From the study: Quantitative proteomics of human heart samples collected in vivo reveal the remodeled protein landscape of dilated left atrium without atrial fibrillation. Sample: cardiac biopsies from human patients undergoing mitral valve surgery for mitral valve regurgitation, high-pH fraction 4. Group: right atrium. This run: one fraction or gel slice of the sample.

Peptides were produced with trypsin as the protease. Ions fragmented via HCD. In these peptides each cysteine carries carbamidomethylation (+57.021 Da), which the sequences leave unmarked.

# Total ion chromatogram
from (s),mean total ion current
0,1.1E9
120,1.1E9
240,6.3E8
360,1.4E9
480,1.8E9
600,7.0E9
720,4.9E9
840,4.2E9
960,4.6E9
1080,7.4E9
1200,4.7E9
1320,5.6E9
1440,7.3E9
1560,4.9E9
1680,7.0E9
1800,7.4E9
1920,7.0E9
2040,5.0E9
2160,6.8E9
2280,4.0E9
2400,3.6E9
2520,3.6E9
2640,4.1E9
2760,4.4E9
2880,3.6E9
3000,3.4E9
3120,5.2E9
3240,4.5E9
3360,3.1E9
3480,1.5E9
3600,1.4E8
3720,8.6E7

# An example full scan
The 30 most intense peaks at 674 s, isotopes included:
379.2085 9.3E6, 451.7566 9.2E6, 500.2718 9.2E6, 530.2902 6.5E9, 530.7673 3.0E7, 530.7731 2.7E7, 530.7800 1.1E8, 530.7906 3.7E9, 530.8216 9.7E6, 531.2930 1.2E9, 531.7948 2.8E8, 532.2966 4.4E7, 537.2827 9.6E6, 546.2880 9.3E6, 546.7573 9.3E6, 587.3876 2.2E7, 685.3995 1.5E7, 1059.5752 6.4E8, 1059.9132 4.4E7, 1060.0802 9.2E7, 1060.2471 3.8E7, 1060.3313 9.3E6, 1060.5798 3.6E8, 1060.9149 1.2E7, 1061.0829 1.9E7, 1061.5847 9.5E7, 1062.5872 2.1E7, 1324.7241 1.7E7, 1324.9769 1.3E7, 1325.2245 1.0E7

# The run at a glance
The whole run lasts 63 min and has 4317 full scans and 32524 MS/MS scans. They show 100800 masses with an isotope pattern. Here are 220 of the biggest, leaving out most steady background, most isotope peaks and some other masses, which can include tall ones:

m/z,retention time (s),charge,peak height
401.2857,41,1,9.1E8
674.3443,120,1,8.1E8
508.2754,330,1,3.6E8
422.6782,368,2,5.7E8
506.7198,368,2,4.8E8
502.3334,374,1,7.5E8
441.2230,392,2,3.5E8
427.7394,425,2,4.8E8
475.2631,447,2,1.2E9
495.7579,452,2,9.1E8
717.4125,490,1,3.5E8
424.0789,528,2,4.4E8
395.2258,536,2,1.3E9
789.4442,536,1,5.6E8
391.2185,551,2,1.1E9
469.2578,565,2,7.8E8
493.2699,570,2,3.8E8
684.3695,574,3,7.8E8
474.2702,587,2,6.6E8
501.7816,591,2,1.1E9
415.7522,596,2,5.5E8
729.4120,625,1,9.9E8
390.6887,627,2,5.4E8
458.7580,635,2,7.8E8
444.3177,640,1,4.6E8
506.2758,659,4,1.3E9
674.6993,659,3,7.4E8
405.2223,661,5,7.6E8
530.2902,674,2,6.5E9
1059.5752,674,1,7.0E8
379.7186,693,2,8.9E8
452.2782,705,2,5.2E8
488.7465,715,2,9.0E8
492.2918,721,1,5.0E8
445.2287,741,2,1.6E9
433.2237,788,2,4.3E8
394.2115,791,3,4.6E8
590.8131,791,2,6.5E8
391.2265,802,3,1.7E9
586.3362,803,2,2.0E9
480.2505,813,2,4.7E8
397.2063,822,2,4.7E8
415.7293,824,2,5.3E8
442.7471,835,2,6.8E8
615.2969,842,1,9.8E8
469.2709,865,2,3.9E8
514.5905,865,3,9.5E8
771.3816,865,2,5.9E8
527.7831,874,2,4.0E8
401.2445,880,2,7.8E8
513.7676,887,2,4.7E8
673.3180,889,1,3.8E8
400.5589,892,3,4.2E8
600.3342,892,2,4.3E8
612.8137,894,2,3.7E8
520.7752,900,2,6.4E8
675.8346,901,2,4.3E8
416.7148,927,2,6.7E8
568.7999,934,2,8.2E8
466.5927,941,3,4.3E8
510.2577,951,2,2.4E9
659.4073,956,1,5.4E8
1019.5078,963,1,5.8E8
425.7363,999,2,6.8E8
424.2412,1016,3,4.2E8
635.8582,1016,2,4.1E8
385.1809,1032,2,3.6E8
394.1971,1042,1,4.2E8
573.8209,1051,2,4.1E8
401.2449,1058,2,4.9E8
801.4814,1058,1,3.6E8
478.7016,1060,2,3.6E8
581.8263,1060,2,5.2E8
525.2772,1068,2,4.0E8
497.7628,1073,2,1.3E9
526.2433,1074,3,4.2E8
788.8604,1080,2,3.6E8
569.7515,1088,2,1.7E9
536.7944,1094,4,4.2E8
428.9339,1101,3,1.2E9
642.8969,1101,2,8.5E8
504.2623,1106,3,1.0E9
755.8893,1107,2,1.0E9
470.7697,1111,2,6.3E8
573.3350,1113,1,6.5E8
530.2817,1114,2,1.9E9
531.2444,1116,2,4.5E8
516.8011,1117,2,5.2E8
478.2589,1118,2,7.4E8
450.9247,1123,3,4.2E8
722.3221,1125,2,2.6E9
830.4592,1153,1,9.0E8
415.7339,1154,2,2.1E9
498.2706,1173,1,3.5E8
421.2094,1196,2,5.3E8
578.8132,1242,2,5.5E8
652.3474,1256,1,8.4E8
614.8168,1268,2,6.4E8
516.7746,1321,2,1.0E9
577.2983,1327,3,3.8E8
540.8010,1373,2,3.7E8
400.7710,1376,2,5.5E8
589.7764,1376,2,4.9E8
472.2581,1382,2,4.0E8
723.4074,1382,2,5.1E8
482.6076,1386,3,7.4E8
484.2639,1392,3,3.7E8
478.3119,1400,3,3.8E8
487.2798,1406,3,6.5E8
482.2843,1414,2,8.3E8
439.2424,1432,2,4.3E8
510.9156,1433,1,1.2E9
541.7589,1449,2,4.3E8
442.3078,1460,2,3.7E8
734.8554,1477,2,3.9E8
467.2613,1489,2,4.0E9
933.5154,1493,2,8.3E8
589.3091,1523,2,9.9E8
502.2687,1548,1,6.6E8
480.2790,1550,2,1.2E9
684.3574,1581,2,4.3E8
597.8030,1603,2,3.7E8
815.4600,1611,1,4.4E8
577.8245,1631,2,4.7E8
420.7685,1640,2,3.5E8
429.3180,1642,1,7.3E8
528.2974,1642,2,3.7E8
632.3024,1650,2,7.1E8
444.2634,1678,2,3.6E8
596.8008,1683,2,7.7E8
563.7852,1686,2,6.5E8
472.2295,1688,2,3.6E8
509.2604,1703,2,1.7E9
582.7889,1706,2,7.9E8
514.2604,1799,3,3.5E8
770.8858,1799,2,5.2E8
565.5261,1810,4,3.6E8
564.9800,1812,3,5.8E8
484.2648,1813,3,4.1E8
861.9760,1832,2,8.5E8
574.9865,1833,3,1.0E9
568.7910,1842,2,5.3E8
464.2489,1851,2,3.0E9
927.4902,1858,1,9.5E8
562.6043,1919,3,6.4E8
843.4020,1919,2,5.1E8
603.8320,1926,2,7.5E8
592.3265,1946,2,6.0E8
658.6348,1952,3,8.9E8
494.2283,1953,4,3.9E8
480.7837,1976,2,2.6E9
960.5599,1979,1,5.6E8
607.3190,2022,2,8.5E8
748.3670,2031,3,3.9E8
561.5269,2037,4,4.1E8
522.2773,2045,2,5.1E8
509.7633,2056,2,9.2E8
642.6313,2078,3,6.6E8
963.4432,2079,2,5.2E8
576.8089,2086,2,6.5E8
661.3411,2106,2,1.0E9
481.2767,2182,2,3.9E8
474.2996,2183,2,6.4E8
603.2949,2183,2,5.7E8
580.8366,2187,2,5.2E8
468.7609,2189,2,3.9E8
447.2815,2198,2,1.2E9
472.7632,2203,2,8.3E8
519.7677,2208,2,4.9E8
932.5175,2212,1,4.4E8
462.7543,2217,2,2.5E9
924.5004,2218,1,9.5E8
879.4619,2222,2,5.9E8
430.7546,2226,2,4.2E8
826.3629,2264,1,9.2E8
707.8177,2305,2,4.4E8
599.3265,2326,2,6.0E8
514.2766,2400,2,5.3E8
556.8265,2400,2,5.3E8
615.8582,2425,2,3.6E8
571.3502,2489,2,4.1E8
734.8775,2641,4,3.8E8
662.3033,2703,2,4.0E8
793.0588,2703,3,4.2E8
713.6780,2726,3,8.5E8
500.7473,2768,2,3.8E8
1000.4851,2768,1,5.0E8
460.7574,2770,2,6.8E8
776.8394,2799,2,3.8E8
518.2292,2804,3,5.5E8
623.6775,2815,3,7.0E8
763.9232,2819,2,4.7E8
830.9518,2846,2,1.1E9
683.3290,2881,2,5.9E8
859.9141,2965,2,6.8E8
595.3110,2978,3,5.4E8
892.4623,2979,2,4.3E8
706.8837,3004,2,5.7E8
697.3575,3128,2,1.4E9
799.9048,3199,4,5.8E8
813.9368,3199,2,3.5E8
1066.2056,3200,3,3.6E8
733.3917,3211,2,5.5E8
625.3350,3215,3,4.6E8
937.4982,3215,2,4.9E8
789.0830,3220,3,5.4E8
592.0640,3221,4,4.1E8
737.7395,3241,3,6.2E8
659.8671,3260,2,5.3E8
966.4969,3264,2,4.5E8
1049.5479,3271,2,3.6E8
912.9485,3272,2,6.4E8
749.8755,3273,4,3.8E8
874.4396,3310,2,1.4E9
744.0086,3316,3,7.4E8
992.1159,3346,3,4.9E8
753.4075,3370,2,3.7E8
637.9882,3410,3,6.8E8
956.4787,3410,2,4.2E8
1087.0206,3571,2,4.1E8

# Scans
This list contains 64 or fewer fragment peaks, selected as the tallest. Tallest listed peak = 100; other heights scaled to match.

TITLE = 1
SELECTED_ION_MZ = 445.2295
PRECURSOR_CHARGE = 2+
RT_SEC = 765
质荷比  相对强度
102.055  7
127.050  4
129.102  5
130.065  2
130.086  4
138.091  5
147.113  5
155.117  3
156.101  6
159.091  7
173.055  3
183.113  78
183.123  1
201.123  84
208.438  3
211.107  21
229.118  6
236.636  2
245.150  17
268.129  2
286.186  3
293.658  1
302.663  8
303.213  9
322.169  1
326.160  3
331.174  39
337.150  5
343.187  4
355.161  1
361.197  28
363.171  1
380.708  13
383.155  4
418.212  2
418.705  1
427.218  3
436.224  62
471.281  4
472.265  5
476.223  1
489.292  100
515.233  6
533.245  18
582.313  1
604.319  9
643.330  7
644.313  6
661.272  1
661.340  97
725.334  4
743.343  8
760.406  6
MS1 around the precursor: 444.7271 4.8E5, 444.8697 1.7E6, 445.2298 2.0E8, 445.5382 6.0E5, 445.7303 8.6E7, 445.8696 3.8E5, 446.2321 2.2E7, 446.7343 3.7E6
Ranked matches:
#1 EVGDWRK 99%
From: Troponin I, cardiac muscle (TNNI3, P19429) (or a close relative)
Peak annotations: 102.055 = a1, 129.102 = y1-H2O, 130.086 = y1-NH3, 147.113 = y1, 159.091 = immonium W, 173.055 = GD internal, 201.123 = a2, 211.107 = b2-H2O, 229.118 = b2, 268.129 = b3-H2O, 286.186 = y2-NH3, 293.658 = y4-H2O++, 302.663 = y4++, 303.213 = y2, 322.169 = y5-H2O++, 331.174 = y5++, 343.187 = WR internal, 363.171 = b6-H2O++, 380.708 = y6++, 383.155 = b4-H2O, 436.224 = precursor-H2O++, 471.281 = y3-H2O, 472.265 = y3-NH3, 489.292 = y3, 515.233 = GDWR internal, 604.319 = y4, 643.330 = y5-H2O, 644.313 = y5-NH3, 661.340 = y5, 725.334 = b6-H2O, 743.343 = b6, 760.406 = y6

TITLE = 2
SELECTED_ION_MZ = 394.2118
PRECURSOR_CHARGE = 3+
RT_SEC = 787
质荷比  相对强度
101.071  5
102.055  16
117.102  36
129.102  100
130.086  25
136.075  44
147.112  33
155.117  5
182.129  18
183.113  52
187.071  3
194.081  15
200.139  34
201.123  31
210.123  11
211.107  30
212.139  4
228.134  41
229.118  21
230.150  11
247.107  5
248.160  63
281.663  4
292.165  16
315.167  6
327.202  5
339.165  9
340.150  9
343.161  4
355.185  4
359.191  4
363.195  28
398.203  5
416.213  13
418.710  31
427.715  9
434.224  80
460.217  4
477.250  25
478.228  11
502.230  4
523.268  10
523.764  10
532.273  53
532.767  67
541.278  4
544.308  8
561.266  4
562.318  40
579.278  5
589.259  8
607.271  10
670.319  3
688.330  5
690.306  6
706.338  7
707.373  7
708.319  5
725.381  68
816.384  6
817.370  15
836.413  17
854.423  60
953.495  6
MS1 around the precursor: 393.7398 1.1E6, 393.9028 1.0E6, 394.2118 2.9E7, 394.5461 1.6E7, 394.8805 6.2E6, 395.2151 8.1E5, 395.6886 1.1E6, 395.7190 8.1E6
Ranked matches:
#1 VQVEYKGETK 99%
From: Heat shock cognate 71 kDa protein (HSPA8, P11142) (or a close relative)
Peak annotations: 101.071 = immonium Q, 102.055 = immonium E, 129.102 = y1-H2O, 130.086 = y1-NH3, 136.075 = immonium Y, 147.112 = y1, 187.071 = GE internal, 200.139 = a2, 201.123 = VE-CO internal, 210.123 = b2-H2O, 211.107 = b2-NH3, 228.134 = b2, 229.118 = VE internal, 230.150 = y2-H2O, 248.160 = y2, 281.663 = y5++, 292.165 = YK internal, 315.167 = KGE internal, 327.202 = b3, 359.191 = y3-H2O, 363.195 = y6++, 416.213 = y4-H2O, 418.710 = y7-H2O++, 427.715 = y7++, 434.224 = y4, 477.250 = y8++, 478.228 = EYKG internal, 532.273 = y9-H2O++, 532.767 = y9-NH3++, 541.278 = y9++, 544.308 = y5-H2O, 562.318 = y5, 707.373 = y6-H2O, 725.381 = y6, 836.413 = y7-H2O, 854.423 = y7, 953.495 = y8

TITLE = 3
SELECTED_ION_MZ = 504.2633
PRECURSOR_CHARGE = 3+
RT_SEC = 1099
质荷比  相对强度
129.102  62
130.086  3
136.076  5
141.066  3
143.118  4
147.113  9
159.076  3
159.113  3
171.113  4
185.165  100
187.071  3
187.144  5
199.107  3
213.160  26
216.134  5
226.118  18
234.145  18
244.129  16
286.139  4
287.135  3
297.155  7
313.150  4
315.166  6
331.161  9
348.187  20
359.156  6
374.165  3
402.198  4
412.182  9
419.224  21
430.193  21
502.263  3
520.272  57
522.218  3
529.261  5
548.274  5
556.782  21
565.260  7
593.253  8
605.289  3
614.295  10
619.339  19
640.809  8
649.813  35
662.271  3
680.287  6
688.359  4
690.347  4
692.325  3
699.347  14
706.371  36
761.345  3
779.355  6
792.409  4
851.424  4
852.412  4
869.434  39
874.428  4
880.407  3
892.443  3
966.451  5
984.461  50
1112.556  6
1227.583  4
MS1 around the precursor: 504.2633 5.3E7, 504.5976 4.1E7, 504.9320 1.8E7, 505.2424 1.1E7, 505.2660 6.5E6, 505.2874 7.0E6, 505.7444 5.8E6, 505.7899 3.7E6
Ranked matches:
#1 IVADKDYSVTANSK 99%
From: L-lactate dehydrogenase B chain (LDHB, P07195)
Peak annotations: 129.102 = y1-H2O, 130.086 = y1-NH3, 136.076 = immonium Y, 143.118 = VA-CO internal, 147.113 = y1, 159.076 = AD-CO internal, 171.113 = VA internal, 185.165 = a2, 187.071 = AD internal, 213.160 = b2, 216.134 = y2-H2O, 234.145 = y2, 244.129 = DK internal, 286.139 = VAD internal, 287.135 = TAN internal, 315.166 = ADK internal, 331.161 = y3-NH3, 348.187 = y3, 359.156 = DKD internal, 374.165 = TANS internal, 402.198 = y4-NH3, 419.224 = y4, 430.193 = ADKD internal, 502.263 = y5-H2O, 520.272 = y5, 522.218 = DKDY internal, 548.274 = y10-NH3++, 556.782 = y10++, 605.289 = y11-H2O++, 614.295 = y11++, 619.339 = y6, 640.809 = y12-H2O++, 649.813 = y12++, 688.359 = y7-H2O, 690.347 = y13-H2O++, 699.347 = y13++, 706.371 = y7, 851.424 = y8-H2O, 852.412 = y8-NH3, 869.434 = y8, 874.428 = b8-H2O, 892.443 = b8, 966.451 = y9-H2O, 984.461 = y9, 1112.556 = y10, 1227.583 = y11

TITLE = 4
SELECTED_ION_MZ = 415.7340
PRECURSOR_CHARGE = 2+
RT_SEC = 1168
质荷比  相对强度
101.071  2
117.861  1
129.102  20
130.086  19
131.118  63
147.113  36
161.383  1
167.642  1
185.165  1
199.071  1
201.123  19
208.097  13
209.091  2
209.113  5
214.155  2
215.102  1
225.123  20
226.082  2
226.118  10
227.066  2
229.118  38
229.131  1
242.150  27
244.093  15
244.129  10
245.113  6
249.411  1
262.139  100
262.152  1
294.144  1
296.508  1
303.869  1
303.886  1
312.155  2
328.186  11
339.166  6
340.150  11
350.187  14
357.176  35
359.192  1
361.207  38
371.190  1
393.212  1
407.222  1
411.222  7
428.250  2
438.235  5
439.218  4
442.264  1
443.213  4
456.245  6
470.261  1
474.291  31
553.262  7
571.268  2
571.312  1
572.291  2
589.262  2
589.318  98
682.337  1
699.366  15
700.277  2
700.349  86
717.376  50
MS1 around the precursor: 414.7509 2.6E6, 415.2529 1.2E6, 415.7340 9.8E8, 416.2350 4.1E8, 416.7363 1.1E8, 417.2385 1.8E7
Ranked matches:
#1 LQDLVDK 99%
From: Myosin-6 (MYH6, P13533) (or a close relative)
Peak annotations: 101.071 = immonium Q, 129.102 = y1-H2O, 130.086 = y1-NH3, 147.113 = y1, 201.123 = DL-CO internal, 214.155 = a2, 215.102 = VD internal, 225.123 = b2-NH3, 229.118 = DL internal, 242.150 = b2, 244.093 = QD internal, 244.129 = y2-H2O, 245.113 = y2-NH3, 262.139 = y2, 328.186 = DLV internal, 339.166 = b3-H2O, 340.150 = b3-NH3, 350.187 = y6-H2O++, 357.176 = b3, 359.192 = y6++, 361.207 = y3, 407.222 = precursor-NH3++, 442.264 = a4, 443.213 = DLVD internal, 456.245 = QDLV internal, 470.261 = b4, 474.291 = y4, 571.312 = y5-H2O, 572.291 = y5-NH3, 589.318 = y5, 699.366 = y6-H2O, 700.349 = y6-NH3, 717.376 = y6

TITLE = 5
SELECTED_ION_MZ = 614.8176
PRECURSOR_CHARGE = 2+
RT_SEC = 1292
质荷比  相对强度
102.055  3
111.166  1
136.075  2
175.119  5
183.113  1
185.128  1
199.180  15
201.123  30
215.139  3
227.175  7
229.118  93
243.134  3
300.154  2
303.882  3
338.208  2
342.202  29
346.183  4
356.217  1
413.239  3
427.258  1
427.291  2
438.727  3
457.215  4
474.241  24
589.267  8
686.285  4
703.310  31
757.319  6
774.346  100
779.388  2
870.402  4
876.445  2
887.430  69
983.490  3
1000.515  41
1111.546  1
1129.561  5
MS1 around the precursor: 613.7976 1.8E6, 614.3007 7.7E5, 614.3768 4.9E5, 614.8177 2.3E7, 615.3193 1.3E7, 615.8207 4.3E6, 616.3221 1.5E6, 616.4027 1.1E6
Ranked matches:
#1 VEIIANDQGNR 70%
#2 VEILANDQGNR 25%
From: Heat shock 70 kDa protein 1A (HSPA1A, P0DMV8) (or a close relative)
Peak annotations, assuming the first: 102.055 = immonium E, 175.119 = y1, 185.128 = IA internal, 199.180 = II-CO internal, 201.123 = a2, 215.139 = EI-CO internal, 227.175 = II internal, 229.118 = b2, 243.134 = EI internal, 338.208 = EII-H2O internal, 342.202 = b3, 346.183 = y3, 356.217 = EII internal, 427.258 = EIIA internal, 457.215 = y4-NH3, 474.241 = y4, 589.267 = y5, 686.285 = y6-NH3, 703.310 = y6, 757.319 = y7-NH3, 774.346 = y7, 870.402 = y8-NH3, 887.430 = y8, 983.490 = y9-NH3, 1000.515 = y9, 1111.546 = y10-H2O, 1129.561 = y10

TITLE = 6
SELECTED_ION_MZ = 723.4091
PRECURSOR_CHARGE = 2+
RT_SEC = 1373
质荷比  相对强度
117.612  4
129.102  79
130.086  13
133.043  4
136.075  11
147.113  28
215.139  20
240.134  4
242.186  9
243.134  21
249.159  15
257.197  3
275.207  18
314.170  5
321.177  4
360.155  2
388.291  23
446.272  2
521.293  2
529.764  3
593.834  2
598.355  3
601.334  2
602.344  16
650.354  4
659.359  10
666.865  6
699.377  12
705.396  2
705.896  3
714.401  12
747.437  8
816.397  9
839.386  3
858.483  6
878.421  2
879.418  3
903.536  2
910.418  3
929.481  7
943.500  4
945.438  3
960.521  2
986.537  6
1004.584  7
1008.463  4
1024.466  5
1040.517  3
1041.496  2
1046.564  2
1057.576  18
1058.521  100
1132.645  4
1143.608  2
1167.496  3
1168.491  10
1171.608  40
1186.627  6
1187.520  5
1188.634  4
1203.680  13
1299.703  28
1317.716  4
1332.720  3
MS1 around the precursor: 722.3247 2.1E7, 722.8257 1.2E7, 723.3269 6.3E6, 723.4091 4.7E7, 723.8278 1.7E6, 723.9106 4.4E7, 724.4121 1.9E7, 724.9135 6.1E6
Ranked matches:
#1 LEAQTRPFDLKK 99%
From: Myosin-7 (MYH7, P12883)
Peak annotations: 129.102 = y1-H2O, 130.086 = y1-NH3, 147.113 = y1, 215.139 = a2, 242.186 = LK internal, 243.134 = b2, 257.197 = y2-H2O, 275.207 = y2, 314.170 = b3, 360.155 = PFD internal, 388.291 = y3, 529.764 = b9++, 593.834 = y10-NH3++, 601.334 = PFDLK internal, 602.344 = y10++, 650.354 = b11++, 666.865 = y11++, 699.377 = b6, 714.401 = precursor-H2O++, 747.437 = y6, 903.536 = y7, 943.500 = b8, 1004.584 = y8, 1040.517 = b9-H2O, 1041.496 = b9-NH3, 1058.521 = b9, 1132.645 = y9, 1143.608 = a10, 1171.608 = b10, 1203.680 = y10, 1299.703 = b11, 1332.720 = y11
Likely also present: YICENQDSISSK (2+), giving 321.177 = y3, 521.293 = y5, 878.421 = y8, 1167.496 = y10

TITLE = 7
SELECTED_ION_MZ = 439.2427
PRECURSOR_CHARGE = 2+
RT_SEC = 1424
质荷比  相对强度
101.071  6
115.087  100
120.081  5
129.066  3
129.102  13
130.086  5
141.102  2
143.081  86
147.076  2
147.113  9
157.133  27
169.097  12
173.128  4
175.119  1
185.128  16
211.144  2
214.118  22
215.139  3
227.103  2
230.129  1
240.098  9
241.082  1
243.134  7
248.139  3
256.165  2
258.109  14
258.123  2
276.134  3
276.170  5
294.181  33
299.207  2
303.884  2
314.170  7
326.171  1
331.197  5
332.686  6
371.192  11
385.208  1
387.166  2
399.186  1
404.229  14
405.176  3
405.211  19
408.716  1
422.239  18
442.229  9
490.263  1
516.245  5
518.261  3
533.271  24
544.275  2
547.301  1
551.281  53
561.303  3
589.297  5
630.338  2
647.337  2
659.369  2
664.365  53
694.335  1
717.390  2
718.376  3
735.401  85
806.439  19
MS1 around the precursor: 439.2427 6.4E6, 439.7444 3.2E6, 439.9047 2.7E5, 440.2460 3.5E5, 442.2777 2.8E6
Ranked matches:
#1 AAALEQFK 99%
From: NAD(P) transhydrogenase, mitochondrial (NNT, Q13423)
Peak annotations: 101.071 = immonium Q, 115.087 = a2, 120.081 = immonium F, 129.102 = y1-H2O, 130.086 = y1-NH3, 143.081 = b2, 147.113 = y1, 157.133 = AL-CO internal, 185.128 = AL internal, 214.118 = b3, 215.139 = LE-CO internal, 240.098 = EQ-H2O internal, 243.134 = LE internal, 248.139 = QF-CO internal, 256.165 = AAL internal, 258.109 = EQ internal, 276.134 = QF internal, 276.170 = y2-H2O, 294.181 = y2, 314.170 = ALE internal, 332.686 = y5++, 371.192 = LEQ internal, 385.208 = AALE internal, 387.166 = EQF-H2O internal, 404.229 = y3-H2O, 405.176 = EQF internal, 405.211 = y3-NH3, 422.239 = y3, 442.229 = ALEQ internal, 518.261 = LEQF internal, 533.271 = y4-H2O, 551.281 = y4, 647.337 = y5-NH3, 664.365 = y5, 717.390 = y6-H2O, 718.376 = y6-NH3, 735.401 = y6, 806.439 = y7

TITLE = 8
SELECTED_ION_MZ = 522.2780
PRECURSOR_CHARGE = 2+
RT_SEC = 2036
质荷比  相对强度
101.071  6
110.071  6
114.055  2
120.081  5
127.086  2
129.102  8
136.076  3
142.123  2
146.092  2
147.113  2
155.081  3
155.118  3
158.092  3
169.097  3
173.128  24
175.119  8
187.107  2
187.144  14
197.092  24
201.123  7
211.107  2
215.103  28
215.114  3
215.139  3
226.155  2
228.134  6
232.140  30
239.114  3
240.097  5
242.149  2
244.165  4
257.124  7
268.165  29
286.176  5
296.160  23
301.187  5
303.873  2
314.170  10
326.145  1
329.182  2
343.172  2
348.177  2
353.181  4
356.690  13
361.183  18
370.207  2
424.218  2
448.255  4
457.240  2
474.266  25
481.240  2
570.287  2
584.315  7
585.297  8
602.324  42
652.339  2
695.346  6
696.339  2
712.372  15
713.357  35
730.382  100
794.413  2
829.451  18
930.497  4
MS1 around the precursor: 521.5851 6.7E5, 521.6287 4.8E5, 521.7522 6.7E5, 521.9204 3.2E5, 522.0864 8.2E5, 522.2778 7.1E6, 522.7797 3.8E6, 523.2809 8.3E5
Ranked matches:
#1 (ac)-ATVQQLEGR 99%
From: Fatty acid-binding protein 5 (FABP5, Q01469)
Peak annotations: 101.071 = immonium Q, 114.055 = b1, 158.092 = y1-NH3, 173.128 = TV-CO internal, 175.119 = y1, 187.107 = a2, 197.092 = b2-H2O, 201.123 = TV internal, 215.103 = b2, 215.114 = y2-NH3, 228.134 = VQ internal, 232.140 = y2, 242.149 = QL internal, 257.124 = QQ internal, 286.176 = a3, 296.160 = b3-H2O, 314.170 = b3, 329.182 = TVQ internal, 343.172 = y3-H2O, 356.690 = y6-H2O++, 361.183 = y3, 370.207 = QQL internal, 424.218 = b4-H2O, 457.240 = y4-NH3, 474.266 = y4, 570.287 = b5, 584.315 = y5-H2O, 585.297 = y5-NH3, 602.324 = y5, 712.372 = y6-H2O, 713.357 = y6-NH3, 730.382 = y6, 829.451 = y7, 930.497 = y8

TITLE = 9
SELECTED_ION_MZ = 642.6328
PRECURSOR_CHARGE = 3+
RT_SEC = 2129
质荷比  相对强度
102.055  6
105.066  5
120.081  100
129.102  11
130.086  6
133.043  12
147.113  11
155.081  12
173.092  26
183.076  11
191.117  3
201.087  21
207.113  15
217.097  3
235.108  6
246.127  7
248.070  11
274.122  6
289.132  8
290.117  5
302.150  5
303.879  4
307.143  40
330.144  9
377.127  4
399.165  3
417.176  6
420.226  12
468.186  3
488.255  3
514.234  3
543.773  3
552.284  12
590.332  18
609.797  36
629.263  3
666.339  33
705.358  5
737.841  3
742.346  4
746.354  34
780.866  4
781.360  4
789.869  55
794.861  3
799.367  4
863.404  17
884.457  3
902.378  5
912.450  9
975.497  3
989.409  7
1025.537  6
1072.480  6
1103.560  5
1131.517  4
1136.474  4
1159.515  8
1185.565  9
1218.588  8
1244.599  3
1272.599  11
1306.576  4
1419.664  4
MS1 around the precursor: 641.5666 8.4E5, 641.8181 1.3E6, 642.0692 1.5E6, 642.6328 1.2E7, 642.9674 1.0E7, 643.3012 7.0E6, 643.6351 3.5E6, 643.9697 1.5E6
Ranked matches:
#1 EAFSCIDQNRDGIICK 99%
From: Myosin regulatory light chain 2, atrial isoform (MYL7, Q01449)
Peak annotations: 102.055 = a1, 120.081 = immonium F, 129.102 = y1-H2O, 130.086 = y1-NH3, 133.043 = immonium C(cam), 147.113 = y1, 173.092 = a2, 183.076 = b2-H2O, 201.087 = b2, 207.113 = FS-CO internal, 217.097 = FS-H2O internal, 235.108 = FS internal, 246.127 = CI-CO internal, 248.070 = SC internal, 274.122 = CI internal, 289.132 = y2-H2O, 290.117 = y2-NH3, 307.143 = y2, 330.144 = b3-H2O, 417.176 = b4-H2O, 420.226 = y3, 488.255 = y8++, 514.234 = DQNR internal, 543.773 = y9-NH3++, 552.284 = y9++, 590.332 = y5, 609.797 = y10++, 666.339 = y11++, 705.358 = y6, 737.841 = y12-NH3++, 746.354 = y12++, 780.866 = y13-H2O++, 781.360 = y13-NH3++, 789.869 = y13++, 863.404 = y14++, 975.497 = y8, 1103.560 = y9, 1218.588 = y10

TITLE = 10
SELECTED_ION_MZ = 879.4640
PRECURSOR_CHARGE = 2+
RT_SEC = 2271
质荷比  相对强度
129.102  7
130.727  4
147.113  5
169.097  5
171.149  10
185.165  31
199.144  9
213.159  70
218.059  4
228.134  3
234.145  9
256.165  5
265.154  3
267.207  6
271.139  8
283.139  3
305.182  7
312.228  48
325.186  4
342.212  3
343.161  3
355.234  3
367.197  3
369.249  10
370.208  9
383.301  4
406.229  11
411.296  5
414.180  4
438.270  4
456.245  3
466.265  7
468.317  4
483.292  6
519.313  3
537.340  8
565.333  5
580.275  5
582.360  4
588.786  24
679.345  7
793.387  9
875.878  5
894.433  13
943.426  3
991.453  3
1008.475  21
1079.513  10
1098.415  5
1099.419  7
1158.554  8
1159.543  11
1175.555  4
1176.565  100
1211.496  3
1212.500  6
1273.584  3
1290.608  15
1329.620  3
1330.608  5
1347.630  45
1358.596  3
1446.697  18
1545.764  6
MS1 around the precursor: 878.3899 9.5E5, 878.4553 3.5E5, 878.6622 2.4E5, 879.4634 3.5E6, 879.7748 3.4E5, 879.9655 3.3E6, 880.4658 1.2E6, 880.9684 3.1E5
Ranked matches:
#1 VIVVGNPANTNCLTASK 99%
From: Malate dehydrogenase, cytoplasmic (MDH1, P40925)
Peak annotations: 129.102 = y1-H2O, 147.113 = y1, 169.097 = PA internal, 171.149 = VV-CO internal, 185.165 = a2, 199.144 = VV internal, 213.159 = b2, 234.145 = y2, 256.165 = VVG internal, 271.139 = VGN internal, 283.139 = NPA internal, 305.182 = y3, 312.228 = b3, 369.249 = IVVG internal, 370.208 = VVGN internal, 383.301 = a4, 406.229 = y4, 411.296 = b4, 468.317 = b5, 519.313 = y5, 565.333 = b6-NH3, 580.275 = y11-NH3++, 582.360 = b6, 588.786 = y11++, 679.345 = y6, 793.387 = y7, 894.433 = y8, 991.453 = y9-NH3, 1008.475 = y9, 1079.513 = y10, 1158.554 = y11-H2O, 1159.543 = y11-NH3, 1176.565 = y11, 1273.584 = y12-NH3, 1290.608 = y12, 1329.620 = y13-H2O, 1330.608 = y13-NH3, 1347.630 = y13, 1446.697 = y14, 1545.764 = y15

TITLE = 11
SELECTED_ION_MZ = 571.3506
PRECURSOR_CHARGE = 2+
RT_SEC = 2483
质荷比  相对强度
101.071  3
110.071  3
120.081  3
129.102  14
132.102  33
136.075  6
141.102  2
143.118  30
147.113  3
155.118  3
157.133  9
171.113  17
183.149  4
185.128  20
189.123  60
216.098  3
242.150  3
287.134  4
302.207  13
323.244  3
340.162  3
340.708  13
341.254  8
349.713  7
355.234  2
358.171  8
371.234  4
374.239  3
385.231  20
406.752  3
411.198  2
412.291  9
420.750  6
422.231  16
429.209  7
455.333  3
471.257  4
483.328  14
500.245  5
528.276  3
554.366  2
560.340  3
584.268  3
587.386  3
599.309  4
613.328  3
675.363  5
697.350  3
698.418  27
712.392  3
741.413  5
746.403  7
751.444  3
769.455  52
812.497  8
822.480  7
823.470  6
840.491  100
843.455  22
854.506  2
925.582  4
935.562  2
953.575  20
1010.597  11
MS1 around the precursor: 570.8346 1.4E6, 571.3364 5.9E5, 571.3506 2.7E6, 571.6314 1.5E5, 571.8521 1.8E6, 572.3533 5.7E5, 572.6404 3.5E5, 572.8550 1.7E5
Ranked matches:
#1 KLVAASQAALGL 99%
From: Albumin (ALB, P02768)
Peak annotations: 101.071 = immonium Q, 132.102 = y1, 171.113 = y2-H2O, 189.123 = y2, 216.098 = SQ internal, 242.150 = VAA internal, 287.134 = ASQ internal, 302.207 = y3, 323.244 = b3-H2O, 340.708 = b7-H2O++, 341.254 = b3, 349.713 = b7++, 355.234 = y4-H2O, 358.171 = AASQ internal, 385.231 = b8++, 412.291 = b4, 420.750 = b9++, 455.333 = a5, 483.328 = b5, 698.418 = b7, 712.392 = y8-H2O, 751.444 = b8-H2O, 769.455 = b8, 812.497 = a9, 822.480 = b9-H2O, 823.470 = b9-NH3, 840.491 = b9, 925.582 = a10, 935.562 = b10-H2O, 953.575 = b10, 1010.597 = b11
Likely also present: LALPADSVNIK (2+), giving 147.113 = y1, 185.128 = b2, 374.239 = y3, 560.340 = y5, 675.363 = y6, 746.403 = y7, 843.455 = y8

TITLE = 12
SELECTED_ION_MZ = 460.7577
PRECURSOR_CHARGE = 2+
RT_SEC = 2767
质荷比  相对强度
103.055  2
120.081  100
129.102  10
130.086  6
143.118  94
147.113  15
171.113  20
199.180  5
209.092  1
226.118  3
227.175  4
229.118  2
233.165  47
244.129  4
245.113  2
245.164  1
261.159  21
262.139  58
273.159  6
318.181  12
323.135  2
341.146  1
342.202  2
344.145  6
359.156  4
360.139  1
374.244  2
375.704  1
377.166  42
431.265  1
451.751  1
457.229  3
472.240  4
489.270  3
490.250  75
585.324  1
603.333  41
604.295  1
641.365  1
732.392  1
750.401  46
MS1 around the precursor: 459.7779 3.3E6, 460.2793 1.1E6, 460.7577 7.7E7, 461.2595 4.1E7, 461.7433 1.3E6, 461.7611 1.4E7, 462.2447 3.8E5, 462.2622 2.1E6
Ranked matches:
#1 GLFIIDDK 99%
From: Peroxiredoxin-1 (PRDX1, Q06830) (or a close relative)
Peak annotations: 120.081 = immonium F, 129.102 = y1-H2O, 130.086 = y1-NH3, 143.118 = a2, 147.113 = y1, 171.113 = b2, 199.180 = II-CO internal, 227.175 = II internal, 229.118 = ID internal, 233.165 = LF-CO internal, 244.129 = y2-H2O, 245.113 = y2-NH3, 261.159 = LF internal, 262.139 = y2, 318.181 = b3, 342.202 = IID internal, 344.145 = IDD internal, 359.156 = y3-H2O, 360.139 = y3-NH3, 374.244 = LFI internal, 375.704 = y6++, 377.166 = y3, 431.265 = b4, 451.751 = precursor-H2O++, 457.229 = IIDD internal, 472.240 = y4-H2O, 489.270 = FIID internal, 490.250 = y4, 585.324 = y5-H2O, 603.333 = y5, 641.365 = b6-H2O, 732.392 = y6-H2O, 750.401 = y6

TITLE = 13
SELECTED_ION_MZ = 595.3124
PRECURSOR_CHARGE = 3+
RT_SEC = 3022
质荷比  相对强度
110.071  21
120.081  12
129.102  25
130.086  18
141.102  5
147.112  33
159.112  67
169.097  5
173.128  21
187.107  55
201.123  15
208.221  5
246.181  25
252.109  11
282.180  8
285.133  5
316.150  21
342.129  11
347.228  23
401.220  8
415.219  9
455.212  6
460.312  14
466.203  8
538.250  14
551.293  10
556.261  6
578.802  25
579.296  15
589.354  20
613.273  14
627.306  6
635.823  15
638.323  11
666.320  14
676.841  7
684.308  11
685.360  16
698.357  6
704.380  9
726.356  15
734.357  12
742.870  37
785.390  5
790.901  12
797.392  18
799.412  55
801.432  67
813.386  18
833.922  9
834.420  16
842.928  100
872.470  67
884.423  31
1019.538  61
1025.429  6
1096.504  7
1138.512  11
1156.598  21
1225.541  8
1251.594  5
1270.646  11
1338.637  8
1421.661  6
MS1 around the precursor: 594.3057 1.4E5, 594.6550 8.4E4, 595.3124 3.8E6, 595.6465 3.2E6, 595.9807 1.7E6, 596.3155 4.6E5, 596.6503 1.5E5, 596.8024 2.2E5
Ranked matches:
#1 VSLDVNHFAPDELTVK 99%
From: Heat shock protein beta-1 (HSPB1, P04792)
Peak annotations: 110.071 = immonium H, 120.081 = immonium F, 129.102 = y1-H2O, 130.086 = y1-NH3, 147.112 = y1, 159.112 = a2, 169.097 = b2-H2O, 173.128 = SL-CO internal, 187.107 = b2, 201.123 = SL internal, 246.181 = y2, 252.109 = NH internal, 282.180 = b3-H2O, 285.133 = HF internal, 316.150 = SLD internal, 342.129 = PDE internal, 347.228 = y3, 401.220 = y7++, 415.219 = b4, 455.212 = PDEL internal, 460.312 = y4, 466.203 = DVNH internal, 556.261 = PDELT internal, 578.802 = y10++, 589.354 = y5, 627.306 = y11-NH3++, 635.823 = y11++, 676.841 = y12-NH3++, 685.360 = y12++, 704.380 = y6, 734.357 = y13-NH3++, 742.870 = y13++, 790.901 = y14-NH3++, 799.412 = y14++, 801.432 = y7, 833.922 = y15-H2O++, 834.420 = y15-NH3++, 842.928 = y15++, 872.470 = y8, 1019.538 = y9, 1156.598 = y10, 1270.646 = y11

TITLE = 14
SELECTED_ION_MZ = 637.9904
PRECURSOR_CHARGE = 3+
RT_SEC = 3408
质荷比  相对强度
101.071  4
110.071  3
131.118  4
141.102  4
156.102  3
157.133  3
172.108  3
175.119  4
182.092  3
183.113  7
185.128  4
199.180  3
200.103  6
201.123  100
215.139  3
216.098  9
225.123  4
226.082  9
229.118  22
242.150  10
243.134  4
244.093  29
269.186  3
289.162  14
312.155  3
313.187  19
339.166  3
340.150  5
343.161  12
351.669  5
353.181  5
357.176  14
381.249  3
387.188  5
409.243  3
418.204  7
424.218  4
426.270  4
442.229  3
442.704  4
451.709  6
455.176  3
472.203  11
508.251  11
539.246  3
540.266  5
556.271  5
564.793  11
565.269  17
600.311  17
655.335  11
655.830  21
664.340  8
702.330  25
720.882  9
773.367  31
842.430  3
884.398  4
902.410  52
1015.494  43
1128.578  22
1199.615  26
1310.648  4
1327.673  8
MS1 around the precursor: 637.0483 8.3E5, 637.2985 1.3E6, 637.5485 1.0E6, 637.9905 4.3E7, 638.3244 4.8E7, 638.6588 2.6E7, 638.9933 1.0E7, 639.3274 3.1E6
Ranked matches:
#1 DLNELQALIEAHFENR 99%
From: Troponin T, cardiac muscle (TNNT2, P45379)
Peak annotations: 101.071 = immonium Q, 110.071 = immonium H, 157.133 = AL-CO internal, 172.108 = QA-CO internal, 175.119 = y1, 185.128 = AL internal, 200.103 = QA internal, 201.123 = a2, 215.139 = EL-CO internal, 216.098 = NE-CO internal, 225.123 = EL-H2O internal, 226.082 = NE-H2O internal, 229.118 = b2, 242.150 = LQ internal, 243.134 = EL internal, 244.093 = NE internal, 289.162 = y2, 313.187 = LQA internal, 339.166 = LNE-H2O internal, 343.161 = b3, 351.669 = y5++, 357.176 = LNE internal, 387.188 = y6++, 418.204 = y3, 426.270 = LQAL internal, 442.229 = ELQA internal, 442.704 = y7-H2O++, 451.709 = y7++, 455.176 = b4-NH3, 472.203 = b4, 508.251 = y8++, 564.793 = y9++, 565.269 = y4, 600.311 = y10++, 655.335 = y11-H2O++, 655.830 = y11-NH3++, 664.340 = y11++, 702.330 = y5, 720.882 = y12++, 773.367 = y6, 842.430 = y14++, 884.398 = y7-H2O, 902.410 = y7, 1015.494 = y8, 1128.578 = y9, 1199.615 = y10, 1310.648 = y11-NH3, 1327.673 = y11

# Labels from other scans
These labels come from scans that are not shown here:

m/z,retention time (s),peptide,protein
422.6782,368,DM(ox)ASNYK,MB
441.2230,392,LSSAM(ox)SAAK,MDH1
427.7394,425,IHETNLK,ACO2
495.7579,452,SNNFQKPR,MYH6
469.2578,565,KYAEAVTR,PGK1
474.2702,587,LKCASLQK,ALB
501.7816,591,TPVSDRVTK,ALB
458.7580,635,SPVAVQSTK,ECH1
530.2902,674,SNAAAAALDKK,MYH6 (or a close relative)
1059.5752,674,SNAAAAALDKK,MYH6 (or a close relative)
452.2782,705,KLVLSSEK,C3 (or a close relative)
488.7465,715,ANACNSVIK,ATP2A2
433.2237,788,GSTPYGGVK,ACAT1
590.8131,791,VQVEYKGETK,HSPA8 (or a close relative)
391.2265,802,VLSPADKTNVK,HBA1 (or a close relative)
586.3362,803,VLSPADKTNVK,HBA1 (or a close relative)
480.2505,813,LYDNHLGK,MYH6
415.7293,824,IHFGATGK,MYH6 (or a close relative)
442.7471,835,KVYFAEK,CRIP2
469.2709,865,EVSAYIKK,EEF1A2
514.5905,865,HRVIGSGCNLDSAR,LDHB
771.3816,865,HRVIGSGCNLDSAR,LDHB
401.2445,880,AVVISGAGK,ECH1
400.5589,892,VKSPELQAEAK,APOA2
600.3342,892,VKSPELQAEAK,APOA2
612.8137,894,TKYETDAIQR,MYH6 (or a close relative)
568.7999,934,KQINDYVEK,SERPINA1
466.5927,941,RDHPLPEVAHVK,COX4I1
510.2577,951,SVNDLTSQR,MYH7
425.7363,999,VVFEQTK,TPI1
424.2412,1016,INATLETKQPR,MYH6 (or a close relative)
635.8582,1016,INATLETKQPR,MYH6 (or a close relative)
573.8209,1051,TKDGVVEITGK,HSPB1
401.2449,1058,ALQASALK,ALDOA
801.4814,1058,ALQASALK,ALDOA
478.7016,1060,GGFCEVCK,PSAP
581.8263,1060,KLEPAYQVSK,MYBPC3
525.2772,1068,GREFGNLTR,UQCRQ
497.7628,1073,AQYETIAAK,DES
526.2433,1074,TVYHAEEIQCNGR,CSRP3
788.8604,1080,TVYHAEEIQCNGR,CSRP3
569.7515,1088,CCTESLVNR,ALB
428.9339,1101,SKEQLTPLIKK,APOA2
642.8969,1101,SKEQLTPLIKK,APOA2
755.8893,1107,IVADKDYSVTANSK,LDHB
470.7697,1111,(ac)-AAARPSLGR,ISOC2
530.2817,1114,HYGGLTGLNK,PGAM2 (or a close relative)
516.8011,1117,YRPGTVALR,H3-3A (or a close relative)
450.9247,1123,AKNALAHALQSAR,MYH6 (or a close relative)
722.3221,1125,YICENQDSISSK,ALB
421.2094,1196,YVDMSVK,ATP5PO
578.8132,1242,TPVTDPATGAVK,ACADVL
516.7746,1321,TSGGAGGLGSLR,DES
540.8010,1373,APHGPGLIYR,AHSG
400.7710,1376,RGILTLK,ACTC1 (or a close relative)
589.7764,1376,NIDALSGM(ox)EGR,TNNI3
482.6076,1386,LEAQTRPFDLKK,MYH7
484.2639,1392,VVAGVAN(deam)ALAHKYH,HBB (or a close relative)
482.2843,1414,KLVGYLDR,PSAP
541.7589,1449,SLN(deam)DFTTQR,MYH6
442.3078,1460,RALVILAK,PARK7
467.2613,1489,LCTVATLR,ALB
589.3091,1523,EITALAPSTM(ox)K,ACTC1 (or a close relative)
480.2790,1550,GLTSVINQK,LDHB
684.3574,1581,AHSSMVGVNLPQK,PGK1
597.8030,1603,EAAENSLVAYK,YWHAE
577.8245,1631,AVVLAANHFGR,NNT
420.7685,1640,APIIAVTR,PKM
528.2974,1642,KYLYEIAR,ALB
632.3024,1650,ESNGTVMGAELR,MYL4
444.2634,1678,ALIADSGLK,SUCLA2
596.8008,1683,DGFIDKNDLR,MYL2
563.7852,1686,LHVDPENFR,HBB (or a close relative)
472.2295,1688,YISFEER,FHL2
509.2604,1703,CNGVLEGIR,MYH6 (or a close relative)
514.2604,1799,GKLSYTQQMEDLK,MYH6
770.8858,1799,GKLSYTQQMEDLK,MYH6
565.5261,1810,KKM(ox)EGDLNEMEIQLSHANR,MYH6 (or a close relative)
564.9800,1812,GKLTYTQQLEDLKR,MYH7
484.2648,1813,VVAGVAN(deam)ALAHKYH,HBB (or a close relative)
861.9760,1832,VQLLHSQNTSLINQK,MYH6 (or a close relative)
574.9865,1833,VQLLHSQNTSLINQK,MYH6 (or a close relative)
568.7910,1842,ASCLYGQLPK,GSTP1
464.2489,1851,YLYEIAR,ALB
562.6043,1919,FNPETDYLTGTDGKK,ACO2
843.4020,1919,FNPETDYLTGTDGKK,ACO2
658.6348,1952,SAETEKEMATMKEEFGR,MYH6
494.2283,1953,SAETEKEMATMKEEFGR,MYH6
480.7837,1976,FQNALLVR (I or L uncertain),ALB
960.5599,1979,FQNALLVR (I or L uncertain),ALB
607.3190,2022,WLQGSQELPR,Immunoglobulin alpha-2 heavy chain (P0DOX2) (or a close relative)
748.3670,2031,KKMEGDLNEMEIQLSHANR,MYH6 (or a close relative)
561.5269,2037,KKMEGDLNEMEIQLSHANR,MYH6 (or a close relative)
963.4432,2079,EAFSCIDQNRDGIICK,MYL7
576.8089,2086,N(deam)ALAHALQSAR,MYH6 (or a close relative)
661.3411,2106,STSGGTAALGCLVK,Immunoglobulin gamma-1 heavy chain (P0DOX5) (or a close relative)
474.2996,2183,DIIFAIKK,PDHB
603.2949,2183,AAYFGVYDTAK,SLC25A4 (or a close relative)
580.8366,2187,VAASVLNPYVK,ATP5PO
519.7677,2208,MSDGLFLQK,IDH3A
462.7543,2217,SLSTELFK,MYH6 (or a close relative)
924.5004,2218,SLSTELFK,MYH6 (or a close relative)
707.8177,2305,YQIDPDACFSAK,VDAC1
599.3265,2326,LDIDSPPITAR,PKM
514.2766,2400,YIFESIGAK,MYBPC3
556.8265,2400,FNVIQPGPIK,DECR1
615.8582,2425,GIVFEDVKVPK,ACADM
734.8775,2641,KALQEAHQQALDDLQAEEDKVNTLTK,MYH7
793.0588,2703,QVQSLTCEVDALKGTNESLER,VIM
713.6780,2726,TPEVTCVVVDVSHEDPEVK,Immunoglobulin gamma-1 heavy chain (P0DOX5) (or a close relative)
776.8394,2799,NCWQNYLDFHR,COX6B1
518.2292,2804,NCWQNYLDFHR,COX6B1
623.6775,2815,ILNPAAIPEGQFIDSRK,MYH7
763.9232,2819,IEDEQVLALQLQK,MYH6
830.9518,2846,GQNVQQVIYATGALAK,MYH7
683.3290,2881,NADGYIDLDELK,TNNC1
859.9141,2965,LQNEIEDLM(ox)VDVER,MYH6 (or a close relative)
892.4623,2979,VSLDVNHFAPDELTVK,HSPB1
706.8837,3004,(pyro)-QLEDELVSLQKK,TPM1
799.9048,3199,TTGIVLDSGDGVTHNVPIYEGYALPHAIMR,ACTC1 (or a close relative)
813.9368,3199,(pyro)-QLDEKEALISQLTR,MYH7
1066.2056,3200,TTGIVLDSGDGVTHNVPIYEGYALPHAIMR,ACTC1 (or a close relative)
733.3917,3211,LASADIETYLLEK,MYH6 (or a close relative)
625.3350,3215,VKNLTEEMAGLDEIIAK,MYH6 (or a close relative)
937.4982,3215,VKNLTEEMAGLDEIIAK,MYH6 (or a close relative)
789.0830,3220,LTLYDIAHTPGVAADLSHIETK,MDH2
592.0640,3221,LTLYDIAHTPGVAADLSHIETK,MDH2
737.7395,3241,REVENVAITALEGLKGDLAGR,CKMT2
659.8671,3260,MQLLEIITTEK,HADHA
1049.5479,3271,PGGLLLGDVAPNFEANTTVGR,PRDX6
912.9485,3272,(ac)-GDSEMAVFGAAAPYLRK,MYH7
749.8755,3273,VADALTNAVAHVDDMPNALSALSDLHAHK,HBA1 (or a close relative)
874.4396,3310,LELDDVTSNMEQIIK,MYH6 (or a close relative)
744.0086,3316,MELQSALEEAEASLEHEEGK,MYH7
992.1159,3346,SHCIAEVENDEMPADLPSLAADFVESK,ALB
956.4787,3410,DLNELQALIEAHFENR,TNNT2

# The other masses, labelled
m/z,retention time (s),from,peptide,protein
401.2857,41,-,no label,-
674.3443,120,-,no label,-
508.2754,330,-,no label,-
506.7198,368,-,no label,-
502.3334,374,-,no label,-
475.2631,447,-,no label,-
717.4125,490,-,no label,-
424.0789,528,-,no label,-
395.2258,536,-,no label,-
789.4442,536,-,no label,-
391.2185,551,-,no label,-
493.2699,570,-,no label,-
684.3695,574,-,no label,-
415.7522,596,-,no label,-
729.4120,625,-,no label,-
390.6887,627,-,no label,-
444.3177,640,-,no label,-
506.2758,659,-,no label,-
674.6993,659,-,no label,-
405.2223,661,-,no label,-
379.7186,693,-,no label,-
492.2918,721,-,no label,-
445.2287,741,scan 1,EVGDWRK,TNNI3 (or a close relative)
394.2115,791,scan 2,VQVEYKGETK,HSPA8 (or a close relative)
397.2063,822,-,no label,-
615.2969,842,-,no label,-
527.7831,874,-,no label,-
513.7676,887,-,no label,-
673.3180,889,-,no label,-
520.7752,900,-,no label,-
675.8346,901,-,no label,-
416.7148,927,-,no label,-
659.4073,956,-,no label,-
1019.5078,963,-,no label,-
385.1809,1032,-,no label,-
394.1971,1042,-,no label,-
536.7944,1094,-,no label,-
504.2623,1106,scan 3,IVADKDYSVTANSK,LDHB
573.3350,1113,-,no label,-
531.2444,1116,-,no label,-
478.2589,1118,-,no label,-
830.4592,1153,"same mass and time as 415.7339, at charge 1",LQDLVDK,MYH6 (or a close relative)
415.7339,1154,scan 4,LQDLVDK,MYH6 (or a close relative)
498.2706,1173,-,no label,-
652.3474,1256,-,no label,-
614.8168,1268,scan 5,VEIIANDQGNR (I or L uncertain),HSPA1A (or a close relative)
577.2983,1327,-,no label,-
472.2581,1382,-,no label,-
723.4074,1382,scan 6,LEAQTRPFDLKK,MYH7
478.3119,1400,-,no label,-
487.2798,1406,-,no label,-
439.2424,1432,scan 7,AAALEQFK,NNT
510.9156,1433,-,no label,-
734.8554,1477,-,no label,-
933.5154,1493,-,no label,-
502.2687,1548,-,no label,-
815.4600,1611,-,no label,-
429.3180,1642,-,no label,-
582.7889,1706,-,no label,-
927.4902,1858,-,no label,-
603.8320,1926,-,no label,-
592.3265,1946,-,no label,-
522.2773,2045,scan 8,(ac)-ATVQQLEGR,FABP5
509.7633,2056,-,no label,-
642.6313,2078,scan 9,EAFSCIDQNRDGIICK,MYL7
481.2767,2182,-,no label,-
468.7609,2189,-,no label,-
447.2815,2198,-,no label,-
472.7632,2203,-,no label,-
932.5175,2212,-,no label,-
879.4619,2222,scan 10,VIVVGNPANTNCLTASK,MDH1
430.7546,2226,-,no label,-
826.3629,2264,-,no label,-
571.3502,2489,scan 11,KLVAASQAALGL,ALB
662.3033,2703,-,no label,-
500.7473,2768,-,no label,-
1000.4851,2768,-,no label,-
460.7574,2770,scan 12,GLFIIDDK,PRDX1 (or a close relative)
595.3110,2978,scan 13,VSLDVNHFAPDELTVK,HSPB1
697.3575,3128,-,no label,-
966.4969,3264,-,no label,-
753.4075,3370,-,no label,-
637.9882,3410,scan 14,DLNELQALIEAHFENR,TNNT2
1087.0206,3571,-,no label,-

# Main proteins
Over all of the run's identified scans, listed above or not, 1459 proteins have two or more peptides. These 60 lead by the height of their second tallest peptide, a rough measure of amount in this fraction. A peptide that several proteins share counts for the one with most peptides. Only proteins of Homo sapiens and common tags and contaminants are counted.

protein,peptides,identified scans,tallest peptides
"Albumin (ALB, P02768)",80,296,4.0E9 3.0E9 2.6E9
"Myosin-6 (MYH6, P13533)",171,629,6.5E9 2.5E9 2.1E9
"Hemoglobin subunit alpha (HBA1, P69905)",14,147,2.0E9 1.3E9 3.8E8
"Myosin-7 (MYH7, P12883)",48,119,2.4E9 1.1E9 9.0E8
"L-lactate dehydrogenase B chain (LDHB, P07195)",18,51,1.2E9 1.0E9 8.7E8
"Desmin (DES, P17661)",17,34,1.3E9 1.0E9 1.4E8
"Tropomyosin alpha-1 chain (TPM1, P09493)",25,39,1.7E9 9.3E8 5.7E8
Immunoglobulin gamma-1 heavy chain (P0DOX5),17,95,1.0E9 8.5E8 9.7E7
"Delta(3,5)-Delta(2,4)-dienoyl-CoA isomerase, mitochondrial (ECH1, Q13011)",8,21,7.8E8 7.8E8 2.3E7
"Myosin light chain 4 (MYL4, P12829)",29,115,2.5E9 7.1E8 3.4E8
"Hemoglobin subunit beta (HBB, P68871)",9,31,2.3E9 6.5E8 4.5E8
"Pyruvate kinase PKM (PKM, P14618)",29,64,6.1E8 6.0E8 3.5E8
"Actin, alpha cardiac muscle 1 (ACTC1, P68032) (or a close relative)",43,105,9.9E8 5.5E8 4.6E8
"Myosin-binding protein C, cardiac-type (MYBPC3, Q14896)",49,90,5.3E8 5.2E8 2.7E8
"ATP synthase peripheral stalk subunit OSCP, mitochondrial (ATP5PO, P48047)",8,15,5.3E8 5.2E8 1.4E8
"Troponin I, cardiac muscle (TNNI3, P19429)",11,24,1.6E9 4.9E8 3.2E8
"Aconitate hydratase, mitochondrial (ACO2, Q99798)",26,46,6.4E8 4.8E8 2.3E8
"Phosphoglycerate kinase 1 (PGK1, P00558)",12,44,7.8E8 4.3E8 1.1E8
"NAD(P) transhydrogenase, mitochondrial (NNT, Q13423)",15,24,4.7E8 4.3E8 3.5E8
"Apolipoprotein A-II (APOA2, P02652)",4,12,1.2E9 4.3E8 2.9E6
"Heat shock protein beta-1 (HSPB1, P04792)",9,27,5.4E8 4.1E8 4.6E7
"Prosaposin (PSAP, P07602)",8,18,8.3E8 3.6E8 2.8E8
"Malate dehydrogenase, cytoplasmic (MDH1, P40925)",13,37,5.9E8 3.5E8 2.0E8
"Vimentin (VIM, P08670)",22,57,4.2E8 3.2E8 3.0E8
"Fructose-bisphosphate aldolase A (ALDOA, P04075)",19,66,4.9E8 3.1E8 2.0E8
"Troponin T, cardiac muscle (TNNT2, P45379)",14,49,6.8E8 3.1E8 2.5E8
"Phosphoglycerate mutase 2 (PGAM2, P15259)",18,46,1.9E9 3.1E8 1.5E8
"Triosephosphate isomerase (TPI1, P60174)",10,21,6.8E8 3.1E8 2.7E8
"Very long-chain specific acyl-CoA dehydrogenase, mitochondrial (ACADVL, P49748)",12,24,5.5E8 2.9E8 1.2E8
"Peroxiredoxin-6 (PRDX6, P30041)",11,22,3.6E8 2.9E8 9.1E7
"Trifunctional enzyme subunit alpha, mitochondrial (HADHA, P40939)",17,43,5.3E8 2.8E8 2.5E8
"2,4-dienoyl-CoA reductase [(3E)-enoyl-CoA-producing], mitochondrial (DECR1, Q16698)",12,29,5.3E8 2.7E8 2.5E8
"Creatine kinase M-type (CKM, P06732)",32,74,2.8E8 2.6E8 2.3E8
"Aspartate aminotransferase, mitochondrial (GOT2, P00505)",13,46,3.0E8 2.6E8 1.0E8
"14-3-3 protein zeta/delta (YWHAZ, P63104)",6,13,3.0E8 2.6E8 1.2E8
"ATP synthase F(1) complex subunit alpha, mitochondrial (ATP5F1A, P25705)",25,78,1.3E9 2.5E8 1.7E8
"Sarcoplasmic/endoplasmic reticulum calcium ATPase 2 (ATP2A2, P16615)",26,55,9.0E8 2.5E8 1.3E8
"Myoglobin (MB, P02144)",20,52,5.7E8 2.5E8 5.1E7
"Acetyl-CoA acetyltransferase, mitochondrial (ACAT1, P24752)",18,29,4.3E8 2.5E8 7.6E7
"Electron transfer flavoprotein subunit beta (ETFB, P38117)",9,19,2.8E8 2.5E8 3.3E7
"Neuroblast differentiation-associated protein AHNAK (AHNAK, Q09666)",65,110,3.0E8 2.4E8 1.2E8
"Protein disulfide-isomerase (P4HB, P07237)",13,24,3.0E8 2.4E8 9.7E7
"14-3-3 protein epsilon (YWHAE, P62258)",6,11,3.7E8 2.4E8 2.3E8
"Protease 1 (P15636, Achromobacter lyticus), a common contaminant",14,47,2.8E8 2.3E8 9.7E7
"ADP/ATP translocase 1 (SLC25A4, P12235)",12,32,5.7E8 2.3E8 8.1E7
"Peroxiredoxin-1 (PRDX1, Q06830)",5,7,6.8E8 2.3E8 1.4E8
"Creatine kinase S-type, mitochondrial (CKMT2, P17540)",18,62,6.2E8 2.2E8 1.9E8
"Alpha-1-antitrypsin (SERPINA1, P01009)",15,35,8.2E8 2.2E8 1.4E8
"Troponin C, slow skeletal and cardiac muscles (TNNC1, P63316)",9,34,5.9E8 2.2E8 9.7E7
"Heat shock cognate 71 kDa protein (HSPA8, P11142)",8,17,6.5E8 2.2E8 2.7E7
Immunoglobulin alpha-2 heavy chain (P0DOX2) (or a close relative),6,10,8.5E8 2.2E8 2.3E7
"Serotransferrin (TF, P02787)",28,62,3.0E8 2.1E8 5.0E7
"Complement C3 (C3, P01024)",33,60,5.2E8 2.1E8 2.0E8
"Myosin regulatory light chain 2, atrial isoform (MYL7, Q01449)",13,44,6.6E8 2.1E8 7.9E7
"Non-selective voltage-gated ion channel VDAC1 (VDAC1, P21796)",11,30,4.4E8 2.1E8 1.3E8
"Histone H3.3 (H3-3A, P84243)",5,6,5.2E8 2.1E8 1.1E8
"Citrate synthase, mitochondrial (CS, O75390)",8,14,6.6E8 1.9E8 8.6E7
"Fumarate hydratase, mitochondrial (FH, P07954)",10,26,3.0E8 1.8E8 6.2E7
"Myosin regulatory light chain 2, ventricular/cardiac muscle isoform (MYL2, P10916)",11,22,7.7E8 1.8E8 7.7E7
"Non-selective voltage-gated ion channel VDAC2 (VDAC2, P45880)",8,18,2.1E8 1.8E8 9.7E7